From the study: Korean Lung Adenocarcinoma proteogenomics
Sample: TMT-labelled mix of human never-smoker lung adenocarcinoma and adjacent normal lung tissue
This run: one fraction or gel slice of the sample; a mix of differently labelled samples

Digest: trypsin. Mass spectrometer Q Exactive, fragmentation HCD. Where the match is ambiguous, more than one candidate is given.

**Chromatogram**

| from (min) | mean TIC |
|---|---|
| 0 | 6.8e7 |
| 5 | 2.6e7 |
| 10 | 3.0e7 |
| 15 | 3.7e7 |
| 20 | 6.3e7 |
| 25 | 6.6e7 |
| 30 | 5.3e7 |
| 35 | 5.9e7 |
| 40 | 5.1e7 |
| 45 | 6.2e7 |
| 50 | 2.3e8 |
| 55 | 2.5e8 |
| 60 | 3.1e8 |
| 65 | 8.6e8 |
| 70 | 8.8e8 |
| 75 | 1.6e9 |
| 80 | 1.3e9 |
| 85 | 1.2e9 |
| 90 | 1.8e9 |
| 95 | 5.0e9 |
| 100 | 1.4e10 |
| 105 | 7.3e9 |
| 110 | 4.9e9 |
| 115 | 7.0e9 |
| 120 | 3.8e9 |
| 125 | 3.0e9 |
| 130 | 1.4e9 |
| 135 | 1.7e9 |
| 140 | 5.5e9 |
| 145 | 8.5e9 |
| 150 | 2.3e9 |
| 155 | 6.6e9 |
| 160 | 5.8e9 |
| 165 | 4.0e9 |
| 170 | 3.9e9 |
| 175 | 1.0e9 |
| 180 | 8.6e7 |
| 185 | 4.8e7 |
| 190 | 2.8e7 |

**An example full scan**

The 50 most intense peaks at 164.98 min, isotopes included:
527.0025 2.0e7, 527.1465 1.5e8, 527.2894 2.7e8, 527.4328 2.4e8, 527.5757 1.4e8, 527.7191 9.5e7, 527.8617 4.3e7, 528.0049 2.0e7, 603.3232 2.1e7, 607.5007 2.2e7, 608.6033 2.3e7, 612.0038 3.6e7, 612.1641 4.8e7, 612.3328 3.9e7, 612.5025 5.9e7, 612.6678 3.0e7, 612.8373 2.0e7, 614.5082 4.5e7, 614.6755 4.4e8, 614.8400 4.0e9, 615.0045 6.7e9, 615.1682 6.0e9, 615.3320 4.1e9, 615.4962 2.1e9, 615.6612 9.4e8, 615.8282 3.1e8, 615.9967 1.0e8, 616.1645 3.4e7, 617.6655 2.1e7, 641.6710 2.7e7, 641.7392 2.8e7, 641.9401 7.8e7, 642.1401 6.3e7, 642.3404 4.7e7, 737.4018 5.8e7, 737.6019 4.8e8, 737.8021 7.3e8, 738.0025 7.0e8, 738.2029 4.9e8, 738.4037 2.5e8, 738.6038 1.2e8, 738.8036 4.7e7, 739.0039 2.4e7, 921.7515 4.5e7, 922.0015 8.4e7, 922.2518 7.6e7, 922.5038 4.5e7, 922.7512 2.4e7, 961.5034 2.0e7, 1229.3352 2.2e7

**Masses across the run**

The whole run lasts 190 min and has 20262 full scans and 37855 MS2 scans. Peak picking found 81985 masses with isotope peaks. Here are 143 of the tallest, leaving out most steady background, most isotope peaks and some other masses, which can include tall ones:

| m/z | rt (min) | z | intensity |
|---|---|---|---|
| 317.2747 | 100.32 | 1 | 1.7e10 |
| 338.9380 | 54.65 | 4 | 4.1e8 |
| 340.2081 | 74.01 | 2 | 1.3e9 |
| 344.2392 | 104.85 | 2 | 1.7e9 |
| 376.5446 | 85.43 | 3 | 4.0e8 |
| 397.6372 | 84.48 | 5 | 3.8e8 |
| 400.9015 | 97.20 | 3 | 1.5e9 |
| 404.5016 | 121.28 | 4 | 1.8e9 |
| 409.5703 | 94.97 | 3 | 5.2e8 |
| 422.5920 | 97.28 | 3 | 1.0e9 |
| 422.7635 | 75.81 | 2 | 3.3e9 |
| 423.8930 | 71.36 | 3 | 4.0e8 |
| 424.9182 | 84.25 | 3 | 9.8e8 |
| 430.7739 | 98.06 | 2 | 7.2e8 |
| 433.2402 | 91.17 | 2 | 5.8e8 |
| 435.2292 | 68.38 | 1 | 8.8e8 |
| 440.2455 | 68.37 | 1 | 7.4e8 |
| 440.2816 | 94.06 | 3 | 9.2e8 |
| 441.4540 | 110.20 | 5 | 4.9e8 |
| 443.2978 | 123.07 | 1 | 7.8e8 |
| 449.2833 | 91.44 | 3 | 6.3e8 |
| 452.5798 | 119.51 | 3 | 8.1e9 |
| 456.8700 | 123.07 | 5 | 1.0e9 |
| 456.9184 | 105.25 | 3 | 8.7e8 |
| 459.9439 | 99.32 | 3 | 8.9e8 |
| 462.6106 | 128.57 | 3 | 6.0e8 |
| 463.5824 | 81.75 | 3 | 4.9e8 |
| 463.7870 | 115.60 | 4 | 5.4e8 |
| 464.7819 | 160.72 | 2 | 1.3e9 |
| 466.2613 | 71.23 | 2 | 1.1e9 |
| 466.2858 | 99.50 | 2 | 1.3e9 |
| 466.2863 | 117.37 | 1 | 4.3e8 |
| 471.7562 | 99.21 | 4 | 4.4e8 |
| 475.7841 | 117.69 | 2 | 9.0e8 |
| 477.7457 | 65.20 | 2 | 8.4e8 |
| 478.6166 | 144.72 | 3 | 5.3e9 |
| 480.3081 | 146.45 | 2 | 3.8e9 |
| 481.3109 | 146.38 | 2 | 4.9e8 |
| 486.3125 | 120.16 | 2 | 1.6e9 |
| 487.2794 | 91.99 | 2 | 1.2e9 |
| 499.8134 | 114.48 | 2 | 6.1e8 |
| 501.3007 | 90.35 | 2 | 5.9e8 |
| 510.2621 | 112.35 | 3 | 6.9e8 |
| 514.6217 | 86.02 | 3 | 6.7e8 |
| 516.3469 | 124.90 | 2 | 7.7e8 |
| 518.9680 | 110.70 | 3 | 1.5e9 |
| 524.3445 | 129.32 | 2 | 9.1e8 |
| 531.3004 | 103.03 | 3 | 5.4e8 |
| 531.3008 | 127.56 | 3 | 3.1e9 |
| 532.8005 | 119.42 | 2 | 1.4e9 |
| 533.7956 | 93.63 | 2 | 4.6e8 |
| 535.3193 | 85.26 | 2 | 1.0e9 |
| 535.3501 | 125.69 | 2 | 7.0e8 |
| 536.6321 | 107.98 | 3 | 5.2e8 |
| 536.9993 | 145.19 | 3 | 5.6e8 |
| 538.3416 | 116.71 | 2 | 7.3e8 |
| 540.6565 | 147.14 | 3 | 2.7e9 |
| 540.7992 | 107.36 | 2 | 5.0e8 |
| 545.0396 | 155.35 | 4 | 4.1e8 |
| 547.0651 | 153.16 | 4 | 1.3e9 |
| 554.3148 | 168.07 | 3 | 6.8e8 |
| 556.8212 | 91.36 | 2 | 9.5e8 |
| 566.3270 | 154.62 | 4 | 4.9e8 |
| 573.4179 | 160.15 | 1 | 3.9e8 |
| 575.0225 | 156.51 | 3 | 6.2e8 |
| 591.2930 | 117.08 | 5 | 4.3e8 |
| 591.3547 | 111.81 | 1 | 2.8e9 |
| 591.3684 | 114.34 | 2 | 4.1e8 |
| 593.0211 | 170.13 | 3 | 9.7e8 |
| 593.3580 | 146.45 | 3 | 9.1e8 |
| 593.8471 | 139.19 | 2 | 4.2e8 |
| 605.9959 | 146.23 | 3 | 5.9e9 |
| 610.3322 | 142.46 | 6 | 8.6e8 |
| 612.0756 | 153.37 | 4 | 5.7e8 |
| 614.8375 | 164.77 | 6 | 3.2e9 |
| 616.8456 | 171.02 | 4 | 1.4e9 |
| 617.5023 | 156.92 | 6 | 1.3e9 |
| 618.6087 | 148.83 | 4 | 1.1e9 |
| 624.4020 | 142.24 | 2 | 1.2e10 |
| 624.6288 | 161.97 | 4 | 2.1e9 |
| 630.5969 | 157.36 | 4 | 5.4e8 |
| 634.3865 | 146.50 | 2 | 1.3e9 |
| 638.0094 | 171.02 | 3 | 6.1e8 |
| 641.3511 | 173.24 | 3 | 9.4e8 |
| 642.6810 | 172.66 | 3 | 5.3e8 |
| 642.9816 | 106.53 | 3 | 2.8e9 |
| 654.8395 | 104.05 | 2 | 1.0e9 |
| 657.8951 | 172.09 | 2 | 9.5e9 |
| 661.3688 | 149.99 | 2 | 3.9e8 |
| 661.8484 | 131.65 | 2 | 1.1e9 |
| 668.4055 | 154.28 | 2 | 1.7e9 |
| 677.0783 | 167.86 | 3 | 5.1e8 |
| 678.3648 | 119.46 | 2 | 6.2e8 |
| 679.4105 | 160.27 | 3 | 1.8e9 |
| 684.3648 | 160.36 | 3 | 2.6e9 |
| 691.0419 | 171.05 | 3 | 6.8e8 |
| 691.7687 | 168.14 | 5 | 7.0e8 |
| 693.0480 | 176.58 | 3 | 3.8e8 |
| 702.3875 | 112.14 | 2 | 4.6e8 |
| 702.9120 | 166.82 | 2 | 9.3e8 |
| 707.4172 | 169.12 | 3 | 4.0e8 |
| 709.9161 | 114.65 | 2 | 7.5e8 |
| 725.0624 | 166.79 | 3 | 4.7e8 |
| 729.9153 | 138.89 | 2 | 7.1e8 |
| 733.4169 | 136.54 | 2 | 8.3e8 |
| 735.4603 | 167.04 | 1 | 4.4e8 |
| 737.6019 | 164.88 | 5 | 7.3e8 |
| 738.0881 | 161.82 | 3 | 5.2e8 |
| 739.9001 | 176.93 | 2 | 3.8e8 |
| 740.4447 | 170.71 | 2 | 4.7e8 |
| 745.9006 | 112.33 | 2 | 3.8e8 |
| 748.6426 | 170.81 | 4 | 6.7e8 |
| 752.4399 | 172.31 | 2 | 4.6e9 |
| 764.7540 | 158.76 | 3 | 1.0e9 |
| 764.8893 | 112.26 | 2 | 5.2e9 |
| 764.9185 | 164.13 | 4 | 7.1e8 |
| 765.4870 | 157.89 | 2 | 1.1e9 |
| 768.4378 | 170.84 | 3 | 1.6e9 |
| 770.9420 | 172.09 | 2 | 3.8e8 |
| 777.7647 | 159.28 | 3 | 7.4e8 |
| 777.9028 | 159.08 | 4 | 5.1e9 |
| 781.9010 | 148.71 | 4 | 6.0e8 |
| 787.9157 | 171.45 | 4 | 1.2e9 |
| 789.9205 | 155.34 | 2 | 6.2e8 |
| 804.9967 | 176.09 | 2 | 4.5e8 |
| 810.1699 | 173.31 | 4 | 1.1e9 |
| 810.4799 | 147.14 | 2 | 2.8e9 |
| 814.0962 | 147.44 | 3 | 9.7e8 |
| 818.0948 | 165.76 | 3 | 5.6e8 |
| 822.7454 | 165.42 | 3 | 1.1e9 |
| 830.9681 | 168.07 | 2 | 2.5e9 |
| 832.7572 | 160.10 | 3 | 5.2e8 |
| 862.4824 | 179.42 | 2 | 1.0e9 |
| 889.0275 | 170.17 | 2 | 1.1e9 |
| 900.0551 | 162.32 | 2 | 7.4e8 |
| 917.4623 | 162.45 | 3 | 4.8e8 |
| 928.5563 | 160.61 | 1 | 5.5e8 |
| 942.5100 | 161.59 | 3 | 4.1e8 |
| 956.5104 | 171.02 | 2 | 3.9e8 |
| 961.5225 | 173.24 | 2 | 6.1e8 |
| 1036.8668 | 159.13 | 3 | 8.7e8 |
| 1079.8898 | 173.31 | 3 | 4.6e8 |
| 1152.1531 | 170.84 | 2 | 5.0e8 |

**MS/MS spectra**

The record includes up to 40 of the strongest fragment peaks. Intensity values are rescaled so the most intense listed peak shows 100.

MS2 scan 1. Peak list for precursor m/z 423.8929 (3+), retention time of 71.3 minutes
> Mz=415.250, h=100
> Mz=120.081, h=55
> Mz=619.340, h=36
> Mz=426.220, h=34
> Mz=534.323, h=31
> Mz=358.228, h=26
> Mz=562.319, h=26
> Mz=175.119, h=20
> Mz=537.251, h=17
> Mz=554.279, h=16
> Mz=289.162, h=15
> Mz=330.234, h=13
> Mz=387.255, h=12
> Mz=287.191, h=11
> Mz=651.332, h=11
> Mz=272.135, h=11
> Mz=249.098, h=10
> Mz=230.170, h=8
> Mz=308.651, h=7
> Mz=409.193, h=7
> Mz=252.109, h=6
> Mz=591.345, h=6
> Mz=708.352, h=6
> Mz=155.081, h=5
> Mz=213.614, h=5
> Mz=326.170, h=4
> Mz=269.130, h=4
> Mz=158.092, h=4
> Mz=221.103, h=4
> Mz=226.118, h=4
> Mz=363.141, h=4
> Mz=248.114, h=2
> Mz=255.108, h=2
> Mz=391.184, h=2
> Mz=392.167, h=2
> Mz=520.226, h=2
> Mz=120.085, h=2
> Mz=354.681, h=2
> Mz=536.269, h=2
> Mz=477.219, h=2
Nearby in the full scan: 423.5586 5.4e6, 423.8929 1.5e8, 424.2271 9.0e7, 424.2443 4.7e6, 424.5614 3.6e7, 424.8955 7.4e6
Peak labels: 175.119 y1; 289.162 y2; 426.220 y3; 213.614 y3²⁺; 554.279 y4; 651.332 y5; 326.170 y5²⁺; 708.352 y6; 354.681 y6²⁺; 287.191 b1; 358.228 b2; 415.250 b3; 562.319 b4; 619.340 b5; 158.092 y1-NH3; 272.135 y2-NH3; 409.193 y3-NH3; 536.269 y4-H2O; 537.251 y4-NH3; 269.130 y4-NH3²⁺; 330.234 a2; 387.255 a3; 534.323 a4; 591.345 a5; 155.081 int GP; 226.118 int PQ; 252.109 int HN; 477.219 int PQHN; 120.081 immonium F; 230.170 intact tag
Candidate: (+229.16)-GAGFGPQHNR (99%)
From: OCIA domain-containing protein 2 (OCIAD2, Q56VL3)

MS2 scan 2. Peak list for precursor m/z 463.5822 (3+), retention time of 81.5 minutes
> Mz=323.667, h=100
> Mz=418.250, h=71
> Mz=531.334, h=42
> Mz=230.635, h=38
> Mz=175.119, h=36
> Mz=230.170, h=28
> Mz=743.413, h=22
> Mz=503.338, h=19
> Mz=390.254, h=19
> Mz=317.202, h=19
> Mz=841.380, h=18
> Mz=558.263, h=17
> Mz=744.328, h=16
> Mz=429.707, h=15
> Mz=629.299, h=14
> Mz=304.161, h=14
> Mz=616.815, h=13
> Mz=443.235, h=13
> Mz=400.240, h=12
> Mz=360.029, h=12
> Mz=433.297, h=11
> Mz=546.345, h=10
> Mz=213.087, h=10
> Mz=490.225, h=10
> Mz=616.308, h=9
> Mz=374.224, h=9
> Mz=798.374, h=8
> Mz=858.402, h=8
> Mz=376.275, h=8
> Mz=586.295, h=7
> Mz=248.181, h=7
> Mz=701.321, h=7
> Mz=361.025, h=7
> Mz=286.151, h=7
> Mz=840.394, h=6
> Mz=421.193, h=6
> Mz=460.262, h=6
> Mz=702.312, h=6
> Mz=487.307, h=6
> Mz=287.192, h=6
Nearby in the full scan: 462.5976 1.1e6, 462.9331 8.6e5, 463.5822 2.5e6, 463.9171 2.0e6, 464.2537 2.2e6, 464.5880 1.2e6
Peak labels: 175.119 y1; 304.161 y2; 460.262 y3; 230.635 y3²⁺; 323.667 y5²⁺; 858.402 y7; 429.707 y7²⁺; 317.202 b1; 418.250 b2; 531.334 b3; 743.413 b5; 286.151 y2-H2O; 443.235 y3-NH3; 558.263 y4-NH3; 629.299 y5-NH3; 744.328 y6-NH3; 840.394 y7-H2O; 841.380 y7-NH3; 421.193 y7-NH3²⁺; 400.240 b2-H2O; 390.254 a2; 503.338 a3; 213.087 int PD; 230.170 intact tag
Candidate: (+229.16)-STLPDADRER (99%)
From: Alpha-actinin-4 (ACTN4, O43707)

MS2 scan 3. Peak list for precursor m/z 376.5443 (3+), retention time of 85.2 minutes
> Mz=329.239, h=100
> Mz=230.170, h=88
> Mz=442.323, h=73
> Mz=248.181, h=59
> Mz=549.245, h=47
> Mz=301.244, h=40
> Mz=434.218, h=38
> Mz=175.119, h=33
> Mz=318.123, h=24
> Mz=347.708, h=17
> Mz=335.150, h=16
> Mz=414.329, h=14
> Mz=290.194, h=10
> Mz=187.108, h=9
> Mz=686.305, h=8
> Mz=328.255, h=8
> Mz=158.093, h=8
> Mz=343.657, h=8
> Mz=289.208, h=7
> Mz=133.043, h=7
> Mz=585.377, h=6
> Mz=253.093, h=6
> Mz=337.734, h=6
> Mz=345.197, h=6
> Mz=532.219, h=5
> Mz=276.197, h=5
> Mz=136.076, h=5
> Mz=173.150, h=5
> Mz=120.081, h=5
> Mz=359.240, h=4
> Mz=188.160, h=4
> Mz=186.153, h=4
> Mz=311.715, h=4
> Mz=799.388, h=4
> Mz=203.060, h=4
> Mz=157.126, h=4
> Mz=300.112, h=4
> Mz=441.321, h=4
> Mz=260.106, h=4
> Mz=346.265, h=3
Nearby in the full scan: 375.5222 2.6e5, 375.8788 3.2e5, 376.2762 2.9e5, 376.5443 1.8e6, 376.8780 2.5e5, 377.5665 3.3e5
Peak labels: 175.119 y1; 335.150 y2; 434.218 y3; 549.245 y4; 686.305 y5; 343.657 y5²⁺; 799.388 y6; 329.239 b1; 442.323 b2; 290.194 b3²⁺; 347.708 b4²⁺; 158.093 y1-NH3; 318.123 y2-NH3; 532.219 y4-NH3; 301.244 a1; 414.329 a2; 253.093 int HD; 260.106 int VC(+57.02); 133.043 immonium C(cam); 230.170 intact tag
Candidate: (+229.16)-VIHDVC(+57.02)R (99%)
From: Fibrillin-1 (FBN1, P35555)

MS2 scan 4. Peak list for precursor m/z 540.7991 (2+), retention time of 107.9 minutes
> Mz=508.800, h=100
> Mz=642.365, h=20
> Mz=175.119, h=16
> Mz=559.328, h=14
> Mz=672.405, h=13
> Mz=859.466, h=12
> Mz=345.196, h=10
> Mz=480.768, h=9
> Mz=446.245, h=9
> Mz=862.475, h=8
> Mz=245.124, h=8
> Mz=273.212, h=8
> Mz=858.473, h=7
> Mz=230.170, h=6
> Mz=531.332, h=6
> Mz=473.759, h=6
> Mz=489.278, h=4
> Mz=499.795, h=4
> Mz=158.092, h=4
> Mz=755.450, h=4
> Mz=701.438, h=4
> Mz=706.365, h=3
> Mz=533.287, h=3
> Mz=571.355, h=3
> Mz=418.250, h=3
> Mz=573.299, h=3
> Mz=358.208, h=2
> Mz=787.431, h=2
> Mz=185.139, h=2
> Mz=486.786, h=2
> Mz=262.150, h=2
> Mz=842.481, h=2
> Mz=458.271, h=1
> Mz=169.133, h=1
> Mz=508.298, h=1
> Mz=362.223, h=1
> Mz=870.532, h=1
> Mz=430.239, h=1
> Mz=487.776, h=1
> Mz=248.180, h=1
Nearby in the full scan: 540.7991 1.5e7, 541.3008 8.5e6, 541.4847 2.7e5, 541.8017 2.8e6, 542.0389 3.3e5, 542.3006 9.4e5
Peak labels: 175.119 y1; 262.150 y2; 345.196 b1; 446.245 b2; 559.328 b3; 706.365 b4; 158.092 y1-NH3; 245.124 y2-NH3; 358.208 y3-NH3; 458.271 y4-CH4SO; 571.355 y5-CH4SO; 672.405 y6-CH4SO; 642.365 b4-CH4SO; 755.450 b5-CH4SO; 842.481 b6-CH4SO; 418.250 a2; 531.332 a3; 508.800 p-CH4SO²⁺; 230.170 intact tag
Candidate: (+229.16)-DTLM(+15.99)ISR (99%)
From: Immunoglobulin gamma-1 heavy chain (P0DOX5) (or a close relative)

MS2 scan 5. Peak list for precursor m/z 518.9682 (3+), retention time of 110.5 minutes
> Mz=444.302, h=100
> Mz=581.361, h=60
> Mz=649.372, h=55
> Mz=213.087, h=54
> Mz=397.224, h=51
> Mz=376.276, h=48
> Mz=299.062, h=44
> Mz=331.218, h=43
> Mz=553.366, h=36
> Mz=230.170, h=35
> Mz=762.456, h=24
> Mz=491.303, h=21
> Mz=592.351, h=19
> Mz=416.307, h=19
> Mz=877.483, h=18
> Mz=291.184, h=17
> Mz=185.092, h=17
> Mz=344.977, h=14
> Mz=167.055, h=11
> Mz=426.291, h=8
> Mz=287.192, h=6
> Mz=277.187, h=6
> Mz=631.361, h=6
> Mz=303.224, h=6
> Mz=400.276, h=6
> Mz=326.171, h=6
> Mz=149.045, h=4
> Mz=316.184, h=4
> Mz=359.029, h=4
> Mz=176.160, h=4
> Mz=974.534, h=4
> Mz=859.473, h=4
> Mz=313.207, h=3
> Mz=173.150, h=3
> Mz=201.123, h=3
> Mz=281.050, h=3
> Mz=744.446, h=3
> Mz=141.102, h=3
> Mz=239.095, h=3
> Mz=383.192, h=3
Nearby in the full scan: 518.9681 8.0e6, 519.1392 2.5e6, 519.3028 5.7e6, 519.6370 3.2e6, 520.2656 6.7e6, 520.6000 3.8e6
Peak labels: 376.276 y1; 491.303 y2; 592.351 y3; 649.372 y4; 762.456 y5; 877.483 y6; 974.534 y7; 331.218 b1; 444.302 b2; 581.361 b3; 291.184 b3²⁺; 397.224 b5²⁺; 631.361 y4-H2O; 316.184 y4-H2O²⁺; 744.446 y5-H2O; 859.473 y6-H2O; 426.291 b2-H2O; 303.224 a1; 416.307 a2; 553.366 a3; 185.092 int PD-CO; 213.087 int PD; 326.171 int PDL; 383.192 int PDLG; 230.170 intact tag
Candidate: (+229.16)-TLHPDLGTDK(+229.16) (99%)
From: L-lactate dehydrogenase A chain (LDHA, P00338)

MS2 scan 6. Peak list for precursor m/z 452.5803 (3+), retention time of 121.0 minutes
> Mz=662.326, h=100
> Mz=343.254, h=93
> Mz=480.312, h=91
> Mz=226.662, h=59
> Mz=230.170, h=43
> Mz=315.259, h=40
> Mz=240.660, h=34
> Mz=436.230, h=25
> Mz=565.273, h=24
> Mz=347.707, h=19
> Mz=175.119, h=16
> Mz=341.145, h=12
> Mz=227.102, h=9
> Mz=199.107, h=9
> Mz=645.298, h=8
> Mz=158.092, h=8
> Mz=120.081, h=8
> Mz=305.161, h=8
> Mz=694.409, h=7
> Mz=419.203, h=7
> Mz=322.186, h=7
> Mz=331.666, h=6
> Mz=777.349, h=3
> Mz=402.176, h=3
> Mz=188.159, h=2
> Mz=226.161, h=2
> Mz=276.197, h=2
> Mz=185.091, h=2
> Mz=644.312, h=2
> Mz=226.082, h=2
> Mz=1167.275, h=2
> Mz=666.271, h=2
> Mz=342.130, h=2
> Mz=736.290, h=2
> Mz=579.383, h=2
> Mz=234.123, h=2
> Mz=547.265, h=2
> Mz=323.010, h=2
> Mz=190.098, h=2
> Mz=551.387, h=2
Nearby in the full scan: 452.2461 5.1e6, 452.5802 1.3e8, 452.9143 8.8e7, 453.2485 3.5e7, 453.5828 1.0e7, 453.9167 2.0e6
Peak labels: 175.119 y1; 322.186 y2; 436.230 y3; 565.273 y4; 662.326 y5; 331.666 y5²⁺; 777.349 y6; 343.254 b1; 480.312 b2; 240.660 b2²⁺; 579.383 b3; 694.409 b4; 347.707 b4²⁺; 158.092 y1-NH3; 305.161 y2-NH3; 419.203 y3-NH3; 547.265 y4-H2O; 644.312 y5-H2O; 645.298 y5-NH3; 315.259 a1; 551.387 a3; 199.107 int PE-CO; 227.102 int PE; 341.145 int PEN; 342.130 int DPE; 120.081 immonium F; 230.170 intact tag
Candidate: (+229.16)-LHVDPENFR (99%)
From: Hemoglobin subunit beta (HBB, P68871) (or a close relative)

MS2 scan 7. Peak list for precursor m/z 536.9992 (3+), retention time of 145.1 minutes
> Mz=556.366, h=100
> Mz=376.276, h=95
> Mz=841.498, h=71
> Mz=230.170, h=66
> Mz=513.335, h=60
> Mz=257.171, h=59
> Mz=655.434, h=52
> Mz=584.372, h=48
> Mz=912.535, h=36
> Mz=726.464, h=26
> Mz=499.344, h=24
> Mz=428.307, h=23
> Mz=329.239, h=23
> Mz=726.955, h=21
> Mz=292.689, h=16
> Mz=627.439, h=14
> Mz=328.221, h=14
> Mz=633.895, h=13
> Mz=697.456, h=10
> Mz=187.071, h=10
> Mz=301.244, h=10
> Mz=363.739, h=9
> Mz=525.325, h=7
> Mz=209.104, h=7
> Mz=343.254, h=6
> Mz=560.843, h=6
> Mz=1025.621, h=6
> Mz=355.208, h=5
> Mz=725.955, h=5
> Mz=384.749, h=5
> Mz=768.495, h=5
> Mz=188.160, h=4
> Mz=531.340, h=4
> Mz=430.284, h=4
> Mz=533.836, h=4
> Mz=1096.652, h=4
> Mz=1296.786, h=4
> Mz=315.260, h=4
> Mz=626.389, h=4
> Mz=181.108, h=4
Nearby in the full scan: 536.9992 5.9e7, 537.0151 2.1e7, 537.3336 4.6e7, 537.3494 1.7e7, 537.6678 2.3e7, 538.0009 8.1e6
Peak labels: 376.276 y1; 513.335 y2; 257.171 y2²⁺; 584.372 y3; 292.689 y3²⁺; 697.456 y4; 912.535 b8; 1025.621 b9; 1096.652 b10; 560.843 y9-H2O²⁺; 181.108 int AH-CO; 209.104 int AH; 230.170 intact tag
Candidate: (+229.16)-ALGSLPSGLAHK(+229.16) (90%)
From: Zinc finger protein 648 (ZNF648, Q5T619)

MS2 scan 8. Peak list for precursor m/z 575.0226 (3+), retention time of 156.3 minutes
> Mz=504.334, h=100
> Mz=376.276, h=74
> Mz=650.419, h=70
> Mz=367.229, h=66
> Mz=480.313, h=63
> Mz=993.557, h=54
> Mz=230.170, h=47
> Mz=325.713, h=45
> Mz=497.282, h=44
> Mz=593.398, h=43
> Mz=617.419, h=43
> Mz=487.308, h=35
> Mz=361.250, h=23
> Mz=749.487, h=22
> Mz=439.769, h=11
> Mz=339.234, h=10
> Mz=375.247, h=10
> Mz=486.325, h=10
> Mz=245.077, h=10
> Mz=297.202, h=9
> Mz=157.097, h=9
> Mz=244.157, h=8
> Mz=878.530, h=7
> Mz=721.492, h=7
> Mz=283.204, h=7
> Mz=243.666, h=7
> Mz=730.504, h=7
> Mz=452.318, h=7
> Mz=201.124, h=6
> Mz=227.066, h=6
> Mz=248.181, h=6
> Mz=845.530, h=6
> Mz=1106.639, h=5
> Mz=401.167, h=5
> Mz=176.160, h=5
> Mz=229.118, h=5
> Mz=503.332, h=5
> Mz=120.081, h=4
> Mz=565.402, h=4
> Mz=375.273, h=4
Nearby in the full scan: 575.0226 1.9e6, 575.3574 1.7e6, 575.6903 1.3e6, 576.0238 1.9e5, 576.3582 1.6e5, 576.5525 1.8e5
Peak labels: 376.276 y1; 504.334 y2; 617.419 y3; 730.504 y4; 845.530 y5; 367.229 b1; 480.313 b2; 593.398 b3; 297.202 b3²⁺; 650.419 b4; 325.713 b4²⁺; 749.487 b5; 375.247 b5²⁺; 878.530 b6; 439.769 b6²⁺; 993.557 b7; 497.282 b7²⁺; 1106.639 b8; 486.325 y2-H2O; 487.308 y2-NH3; 244.157 y2-NH3²⁺; 339.234 a1; 452.318 a2; 565.402 a3; 721.492 a5; 157.097 int GV; 201.124 int VE-CO; 227.066 int ED-H2O; 229.118 int VE; 245.077 int ED; 401.167 int GVED; 230.170 intact tag
Candidate: (+229.16)-HLLGVEDLLQK(+229.16) (99%)
From: Spectrin beta chain, non-erythrocytic 1 (SPTBN1, Q01082)

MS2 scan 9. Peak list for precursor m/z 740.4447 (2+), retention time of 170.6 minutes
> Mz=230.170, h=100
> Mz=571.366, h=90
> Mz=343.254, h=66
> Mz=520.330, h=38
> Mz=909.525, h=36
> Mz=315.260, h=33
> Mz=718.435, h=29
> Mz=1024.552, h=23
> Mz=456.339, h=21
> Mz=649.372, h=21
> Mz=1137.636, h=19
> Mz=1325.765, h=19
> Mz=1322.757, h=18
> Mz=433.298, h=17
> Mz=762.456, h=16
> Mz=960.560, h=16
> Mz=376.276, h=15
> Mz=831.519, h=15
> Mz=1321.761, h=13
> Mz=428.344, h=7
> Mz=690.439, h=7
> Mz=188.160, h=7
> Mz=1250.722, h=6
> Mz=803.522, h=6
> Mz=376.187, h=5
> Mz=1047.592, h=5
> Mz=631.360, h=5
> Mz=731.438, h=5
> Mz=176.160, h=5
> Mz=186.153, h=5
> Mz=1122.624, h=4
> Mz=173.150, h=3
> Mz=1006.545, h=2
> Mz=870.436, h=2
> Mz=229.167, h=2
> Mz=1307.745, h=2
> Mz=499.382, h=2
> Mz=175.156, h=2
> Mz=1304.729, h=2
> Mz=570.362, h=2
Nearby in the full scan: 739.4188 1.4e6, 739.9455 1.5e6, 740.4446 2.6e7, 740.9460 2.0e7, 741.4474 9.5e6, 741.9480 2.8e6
Peak labels: 376.276 y1; 433.298 y2; 520.330 y3; 649.372 y4; 762.456 y5; 909.525 y6; 1024.552 y7; 1137.636 y8; 343.254 b1; 456.339 b2; 571.366 b3; 718.435 b4; 831.519 b5; 960.560 b6; 1047.592 b7; 631.360 y4-H2O; 1006.545 y7-H2O; 315.260 a1; 428.344 a2; 690.439 a4; 803.522 a5; 731.438 p-H2O²⁺; 376.187 int IDF; 230.170 intact tag
Candidate: (+229.16)-LIDFLESGK(+229.16) (99%)
From: Probable ATP-dependent RNA helicase DDX17 (DDX17, Q92841)

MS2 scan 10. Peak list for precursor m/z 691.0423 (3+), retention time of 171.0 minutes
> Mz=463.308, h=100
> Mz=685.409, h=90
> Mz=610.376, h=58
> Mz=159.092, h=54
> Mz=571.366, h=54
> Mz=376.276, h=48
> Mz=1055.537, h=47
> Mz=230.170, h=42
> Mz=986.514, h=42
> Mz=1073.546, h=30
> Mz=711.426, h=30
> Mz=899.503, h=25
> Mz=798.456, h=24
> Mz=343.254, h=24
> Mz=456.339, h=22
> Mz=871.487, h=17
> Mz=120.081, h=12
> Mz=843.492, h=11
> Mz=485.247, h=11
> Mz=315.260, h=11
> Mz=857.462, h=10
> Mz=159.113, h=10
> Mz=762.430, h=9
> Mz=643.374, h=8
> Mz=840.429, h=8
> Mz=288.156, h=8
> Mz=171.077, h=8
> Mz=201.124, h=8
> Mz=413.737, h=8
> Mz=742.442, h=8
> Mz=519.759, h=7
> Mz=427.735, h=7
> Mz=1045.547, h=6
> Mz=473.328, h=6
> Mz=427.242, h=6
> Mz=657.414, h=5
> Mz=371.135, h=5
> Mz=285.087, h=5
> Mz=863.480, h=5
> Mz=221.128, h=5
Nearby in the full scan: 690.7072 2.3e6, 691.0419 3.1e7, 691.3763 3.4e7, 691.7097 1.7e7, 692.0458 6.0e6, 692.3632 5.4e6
Peak labels: 376.276 y1; 463.308 y2; 610.376 y3; 711.426 y4; 798.456 y5; 899.503 y6; 343.254 b1; 456.339 b2; 571.366 b3; 685.409 b4; 871.487 b5; 986.514 b6; 1073.546 b7; 1055.537 b7-H2O; 315.260 a1; 657.414 a4; 843.492 a5; 1045.547 a7; 201.124 int VT; 288.156 int SVT; 120.081 immonium F; 159.092 immonium W; 230.170 intact tag
Candidate: (+229.16)-LLDNWDSVTSTFSK(+229.16) (99%)
From: Apolipoprotein A-I (APOA1, P02647)

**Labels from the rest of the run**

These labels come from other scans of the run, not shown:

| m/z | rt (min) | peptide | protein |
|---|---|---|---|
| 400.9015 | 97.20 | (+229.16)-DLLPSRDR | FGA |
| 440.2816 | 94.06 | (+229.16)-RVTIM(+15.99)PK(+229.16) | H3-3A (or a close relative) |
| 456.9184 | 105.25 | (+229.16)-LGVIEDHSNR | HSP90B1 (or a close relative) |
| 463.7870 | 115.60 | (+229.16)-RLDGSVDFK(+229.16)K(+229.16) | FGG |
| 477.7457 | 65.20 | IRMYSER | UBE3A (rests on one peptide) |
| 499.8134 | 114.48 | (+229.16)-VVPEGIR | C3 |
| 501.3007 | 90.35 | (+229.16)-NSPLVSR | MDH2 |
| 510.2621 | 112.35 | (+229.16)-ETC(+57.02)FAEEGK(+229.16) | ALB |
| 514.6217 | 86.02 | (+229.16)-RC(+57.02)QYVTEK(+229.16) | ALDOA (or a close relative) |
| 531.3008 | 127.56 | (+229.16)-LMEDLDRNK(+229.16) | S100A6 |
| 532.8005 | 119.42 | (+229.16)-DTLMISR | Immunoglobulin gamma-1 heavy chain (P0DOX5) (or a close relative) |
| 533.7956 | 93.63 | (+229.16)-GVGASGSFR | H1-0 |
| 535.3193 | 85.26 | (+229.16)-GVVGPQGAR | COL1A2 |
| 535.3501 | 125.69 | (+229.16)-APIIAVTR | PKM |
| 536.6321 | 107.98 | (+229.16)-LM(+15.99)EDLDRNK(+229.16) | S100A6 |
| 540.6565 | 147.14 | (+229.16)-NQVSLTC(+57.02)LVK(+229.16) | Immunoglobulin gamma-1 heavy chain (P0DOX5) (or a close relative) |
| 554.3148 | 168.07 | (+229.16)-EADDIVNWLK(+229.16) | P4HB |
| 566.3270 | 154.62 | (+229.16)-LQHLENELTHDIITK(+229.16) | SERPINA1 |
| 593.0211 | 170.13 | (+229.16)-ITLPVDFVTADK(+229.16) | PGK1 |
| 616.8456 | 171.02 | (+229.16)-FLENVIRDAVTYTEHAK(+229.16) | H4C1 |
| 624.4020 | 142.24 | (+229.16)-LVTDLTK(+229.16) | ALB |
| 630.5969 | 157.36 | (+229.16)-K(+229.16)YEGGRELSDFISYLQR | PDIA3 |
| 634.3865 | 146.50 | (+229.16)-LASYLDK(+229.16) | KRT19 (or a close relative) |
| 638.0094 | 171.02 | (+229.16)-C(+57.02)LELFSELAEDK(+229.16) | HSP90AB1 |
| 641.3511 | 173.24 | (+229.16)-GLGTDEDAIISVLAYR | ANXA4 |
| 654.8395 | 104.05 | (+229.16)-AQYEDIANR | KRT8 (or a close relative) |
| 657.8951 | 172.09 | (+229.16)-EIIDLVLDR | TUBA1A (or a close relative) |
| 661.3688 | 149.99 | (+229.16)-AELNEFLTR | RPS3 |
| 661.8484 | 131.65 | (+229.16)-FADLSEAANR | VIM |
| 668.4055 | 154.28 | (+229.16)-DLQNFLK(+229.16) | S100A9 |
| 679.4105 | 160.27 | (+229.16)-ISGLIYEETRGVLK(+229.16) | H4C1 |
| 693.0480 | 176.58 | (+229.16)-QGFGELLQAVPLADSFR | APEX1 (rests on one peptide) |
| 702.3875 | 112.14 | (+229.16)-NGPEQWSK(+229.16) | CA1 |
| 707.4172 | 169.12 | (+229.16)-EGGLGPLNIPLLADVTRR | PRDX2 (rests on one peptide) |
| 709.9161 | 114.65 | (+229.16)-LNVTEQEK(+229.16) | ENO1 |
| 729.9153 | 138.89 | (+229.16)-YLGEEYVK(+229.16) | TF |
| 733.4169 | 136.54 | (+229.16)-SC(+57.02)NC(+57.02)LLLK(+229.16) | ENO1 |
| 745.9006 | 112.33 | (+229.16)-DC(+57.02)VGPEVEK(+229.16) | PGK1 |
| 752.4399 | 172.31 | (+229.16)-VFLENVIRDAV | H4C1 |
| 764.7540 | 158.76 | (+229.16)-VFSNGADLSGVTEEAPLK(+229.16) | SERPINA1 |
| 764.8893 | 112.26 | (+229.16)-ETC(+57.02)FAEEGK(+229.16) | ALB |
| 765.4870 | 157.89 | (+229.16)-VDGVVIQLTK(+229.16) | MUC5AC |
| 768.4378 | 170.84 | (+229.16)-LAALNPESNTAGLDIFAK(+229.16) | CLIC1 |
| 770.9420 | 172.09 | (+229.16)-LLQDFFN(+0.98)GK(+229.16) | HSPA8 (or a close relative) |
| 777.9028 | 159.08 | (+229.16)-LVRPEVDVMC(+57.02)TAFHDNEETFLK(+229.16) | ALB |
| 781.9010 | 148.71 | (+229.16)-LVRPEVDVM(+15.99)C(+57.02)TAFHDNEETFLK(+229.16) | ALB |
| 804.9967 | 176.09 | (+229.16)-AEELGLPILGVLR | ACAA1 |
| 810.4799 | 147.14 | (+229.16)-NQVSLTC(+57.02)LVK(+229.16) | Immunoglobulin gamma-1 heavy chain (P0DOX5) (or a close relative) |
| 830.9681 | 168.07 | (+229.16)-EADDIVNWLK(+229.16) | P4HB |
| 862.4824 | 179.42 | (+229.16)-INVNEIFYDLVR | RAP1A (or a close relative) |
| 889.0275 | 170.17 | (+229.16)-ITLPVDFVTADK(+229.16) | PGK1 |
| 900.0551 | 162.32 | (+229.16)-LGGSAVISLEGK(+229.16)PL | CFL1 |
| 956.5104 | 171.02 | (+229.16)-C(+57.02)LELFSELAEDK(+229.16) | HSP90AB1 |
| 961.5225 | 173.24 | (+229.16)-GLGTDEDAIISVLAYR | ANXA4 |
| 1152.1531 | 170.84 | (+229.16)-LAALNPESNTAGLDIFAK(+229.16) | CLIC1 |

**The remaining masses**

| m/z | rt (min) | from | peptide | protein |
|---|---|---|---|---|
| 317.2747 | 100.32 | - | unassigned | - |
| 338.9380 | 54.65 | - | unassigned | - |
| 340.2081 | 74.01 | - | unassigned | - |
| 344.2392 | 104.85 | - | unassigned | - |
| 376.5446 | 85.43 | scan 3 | (+229.16)-VIHDVC(+57.02)R | FBN1 |
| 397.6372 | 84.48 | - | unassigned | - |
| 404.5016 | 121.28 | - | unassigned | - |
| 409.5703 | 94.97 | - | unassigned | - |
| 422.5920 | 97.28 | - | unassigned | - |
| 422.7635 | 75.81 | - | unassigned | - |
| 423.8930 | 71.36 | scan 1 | (+229.16)-GAGFGPQHNR | OCIAD2 |
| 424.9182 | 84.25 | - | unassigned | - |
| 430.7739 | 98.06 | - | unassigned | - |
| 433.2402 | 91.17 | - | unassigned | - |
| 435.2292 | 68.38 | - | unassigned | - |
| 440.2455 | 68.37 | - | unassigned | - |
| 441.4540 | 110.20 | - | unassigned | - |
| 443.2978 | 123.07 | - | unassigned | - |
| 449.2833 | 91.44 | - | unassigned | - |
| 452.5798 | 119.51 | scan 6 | (+229.16)-LHVDPENFR | HBB (or a close relative) |
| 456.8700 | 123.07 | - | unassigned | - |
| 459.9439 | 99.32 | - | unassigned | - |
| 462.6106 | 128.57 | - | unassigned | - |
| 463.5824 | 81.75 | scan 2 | (+229.16)-STLPDADRER | ACTN4 |
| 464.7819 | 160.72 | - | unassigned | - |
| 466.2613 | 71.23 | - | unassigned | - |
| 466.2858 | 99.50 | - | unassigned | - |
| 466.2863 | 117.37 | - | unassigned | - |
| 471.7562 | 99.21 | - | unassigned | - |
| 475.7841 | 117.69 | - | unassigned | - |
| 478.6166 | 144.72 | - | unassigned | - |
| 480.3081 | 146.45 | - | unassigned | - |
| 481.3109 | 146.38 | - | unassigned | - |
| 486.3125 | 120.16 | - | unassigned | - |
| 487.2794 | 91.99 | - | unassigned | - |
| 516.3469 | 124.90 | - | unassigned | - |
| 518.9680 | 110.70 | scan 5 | (+229.16)-TLHPDLGTDK(+229.16) | LDHA |
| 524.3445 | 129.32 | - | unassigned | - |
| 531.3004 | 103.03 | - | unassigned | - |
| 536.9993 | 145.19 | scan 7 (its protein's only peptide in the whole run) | (+229.16)-ALGSLPSGLAHK(+229.16) | ZNF648 (rests on one peptide) |
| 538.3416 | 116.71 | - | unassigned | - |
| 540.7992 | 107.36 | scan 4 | (+229.16)-DTLM(+15.99)ISR | Immunoglobulin gamma-1 heavy chain (P0DOX5) (or a close relative) |
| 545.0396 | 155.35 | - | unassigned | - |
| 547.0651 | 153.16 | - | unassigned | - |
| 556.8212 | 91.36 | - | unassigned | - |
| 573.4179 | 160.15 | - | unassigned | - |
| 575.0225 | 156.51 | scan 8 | (+229.16)-HLLGVEDLLQK(+229.16) | SPTBN1 |
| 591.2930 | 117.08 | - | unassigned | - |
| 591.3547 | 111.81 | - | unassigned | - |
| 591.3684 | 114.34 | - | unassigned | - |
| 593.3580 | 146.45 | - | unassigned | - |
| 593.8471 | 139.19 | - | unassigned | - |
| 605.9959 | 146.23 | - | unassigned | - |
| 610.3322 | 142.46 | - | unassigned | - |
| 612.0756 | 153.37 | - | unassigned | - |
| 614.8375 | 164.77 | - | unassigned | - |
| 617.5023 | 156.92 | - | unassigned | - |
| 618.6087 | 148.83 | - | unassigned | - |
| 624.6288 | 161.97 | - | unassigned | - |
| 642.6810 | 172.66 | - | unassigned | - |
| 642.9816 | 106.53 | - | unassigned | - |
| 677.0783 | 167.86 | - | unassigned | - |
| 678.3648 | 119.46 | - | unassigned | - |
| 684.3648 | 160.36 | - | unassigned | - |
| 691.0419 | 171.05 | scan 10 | (+229.16)-LLDNWDSVTSTFSK(+229.16) | APOA1 |
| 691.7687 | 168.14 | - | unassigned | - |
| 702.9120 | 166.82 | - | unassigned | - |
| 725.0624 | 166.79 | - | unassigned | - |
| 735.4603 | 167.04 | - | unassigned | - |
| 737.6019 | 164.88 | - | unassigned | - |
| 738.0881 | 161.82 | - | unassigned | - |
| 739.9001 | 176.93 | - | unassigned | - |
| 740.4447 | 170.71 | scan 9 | (+229.16)-LIDFLESGK(+229.16) | DDX17 |
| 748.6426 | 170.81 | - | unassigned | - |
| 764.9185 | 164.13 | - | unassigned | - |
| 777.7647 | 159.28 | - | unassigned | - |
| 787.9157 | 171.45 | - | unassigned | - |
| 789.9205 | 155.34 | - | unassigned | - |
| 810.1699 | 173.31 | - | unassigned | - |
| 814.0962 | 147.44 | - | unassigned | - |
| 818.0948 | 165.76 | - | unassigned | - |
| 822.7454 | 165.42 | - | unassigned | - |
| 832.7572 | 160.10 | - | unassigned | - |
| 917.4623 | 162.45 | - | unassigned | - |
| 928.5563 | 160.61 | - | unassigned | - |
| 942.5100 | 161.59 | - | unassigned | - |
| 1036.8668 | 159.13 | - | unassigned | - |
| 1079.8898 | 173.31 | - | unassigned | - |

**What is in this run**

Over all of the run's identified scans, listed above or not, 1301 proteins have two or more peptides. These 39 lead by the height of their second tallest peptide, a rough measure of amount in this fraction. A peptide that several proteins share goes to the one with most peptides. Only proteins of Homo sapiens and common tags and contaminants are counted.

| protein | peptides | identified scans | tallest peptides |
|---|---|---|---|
| Albumin (ALB, P02768) | 57 | 133 | 1.2e10 5.2e9 5.1e9 |
| Histone H4 (H4C1, P62805) | 11 | 19 | 4.6e9 1.8e9 1.4e9 |
| Immunoglobulin gamma-1 heavy chain (P0DOX5) (or a close relative) | 14 | 43 | 2.8e9 1.4e9 9.3e7 |
| Vimentin (VIM, P08670) | 20 | 32 | 2.3e9 1.1e9 8.6e7 |
| Phosphoglycerate kinase 1 (PGK1, P00558) | 14 | 30 | 1.3e9 1.1e9 3.8e8 |
| Alpha-enolase (ENO1, P06733) | 10 | 20 | 8.3e8 7.5e8 7.4e7 |
| Alpha-1-antitrypsin (SERPINA1, P01009) | 14 | 24 | 1.0e9 4.9e8 1.5e8 |
| Serotransferrin (TF, P02787) | 9 | 19 | 7.1e8 3.4e8 2.4e8 |
| Plectin (PLEC, Q15149) | 49 | 70 | 3.6e8 3.2e8 2.9e8 |
| Malate dehydrogenase, mitochondrial (MDH2, P40926) | 2 | 5 | 5.9e8 3.0e8 |
| Protein disulfide-isomerase A3 (PDIA3, P30101) | 6 | 9 | 5.4e8 2.6e8 8.8e6 |
| Carbonic anhydrase 1 (CA1, P00915) | 3 | 7 | 4.6e8 2.5e8 4.5e6 |
| Transgelin-2 (TAGLN2, P37802) | 7 | 13 | 2.9e8 2.4e8 6.2e7 |
| Complement C3 (C3, P01024) | 17 | 22 | 6.1e8 2.3e8 1.9e8 |
| Heat shock cognate 71 kDa protein (HSPA8, P11142) | 14 | 20 | 3.8e8 2.3e8 1.7e8 |
| Keratin, type I cytoskeletal 18 (KRT18, P05783) | 11 | 19 | 3.6e8 2.3e8 1.8e8 |
| Fibrinogen alpha chain (FGA, P02671) | 14 | 19 | 1.5e9 2.2e8 1.5e7 |
| Hemoglobin subunit beta (HBB, P68871) | 15 | 41 | 8.1e9 2.1e8 2.1e8 |
| Alpha-actinin-4 (ACTN4, O43707) | 18 | 25 | 4.9e8 2.1e8 1.4e8 |
| Hemoglobin subunit alpha (HBA1, P69905) | 15 | 25 | 3.6e8 2.0e8 2.0e8 |
| Nucleolin (NCL, P19338) | 10 | 13 | 2.7e8 2.0e8 1.6e8 |
| Histone H3.3 (H3-3A, P84243) (or a close relative) | 6 | 12 | 9.2e8 2.0e8 3.3e7 |
| Ribosome-binding protein 1 (RRBP1, Q9P2E9) | 5 | 10 | 3.2e8 2.0e8 1.9e7 |
| Keratin, type I cytoskeletal 19 (KRT19, P08727) | 18 | 25 | 1.3e9 1.9e8 2.6e7 |
| Heat shock protein HSP 90-alpha (HSP90AA1, P07900) | 6 | 11 | 3.0e8 1.9e8 3.3e7 |
| Heat shock protein HSP 90-beta (HSP90AB1, P08238) | 13 | 23 | 3.9e8 1.8e8 1.7e8 |
| Collagen alpha-2(I) chain (COL1A2, P08123) | 11 | 17 | 1.0e9 1.8e8 1.1e8 |
| Spectrin beta chain, non-erythrocytic 1 (SPTBN1, Q01082) | 10 | 13 | 6.2e8 1.8e8 3.7e7 |
| Endoplasmic reticulum chaperone BiP (HSPA5, P11021) | 9 | 11 | 2.0e8 1.6e8 1.0e7 |
| Small ribosomal subunit protein uS15 (RPS13, P62277) | 3 | 7 | 3.5e8 1.6e8 0 |
| Mucin-5AC (MUC5AC, P98088) | 28 | 35 | 1.1e9 1.5e8 1.1e8 |
| Annexin A4 (ANXA4, P09525) | 4 | 9 | 9.4e8 1.5e8 6.7e6 |
| Keratin, type II cytoskeletal 8 (KRT8, P05787) | 17 | 28 | 1.0e9 1.4e8 8.8e7 |
| Glucose-6-phosphate isomerase (GPI, P06744) | 7 | 9 | 1.4e8 1.4e8 3.7e7 |
| Large ribosomal subunit protein uL24 (RPL26, P61254) | 2 | 3 | 1.5e8 1.4e8 |
| Dolichyl-diphosphooligosaccharide--protein glycosyltransferase subunit 1 (RPN1, P04843) | 4 | 8 | 1.5e8 1.3e8 9.2e7 |
| EH domain-containing protein 2 (EHD2, Q9NZN4) | 3 | 4 | 1.5e8 1.3e8 2.8e7 |
| Actin, cytoplasmic 1 (ACTB, P60709) | 38 | 51 | 3.4e8 1.2e8 4.6e7 |
| Pulmonary surfactant-associated protein A1 (SFTPA1, Q8IWL2) (or a close relative) | 7 | 19 | 1.5e8 1.2e8 1.2e8 |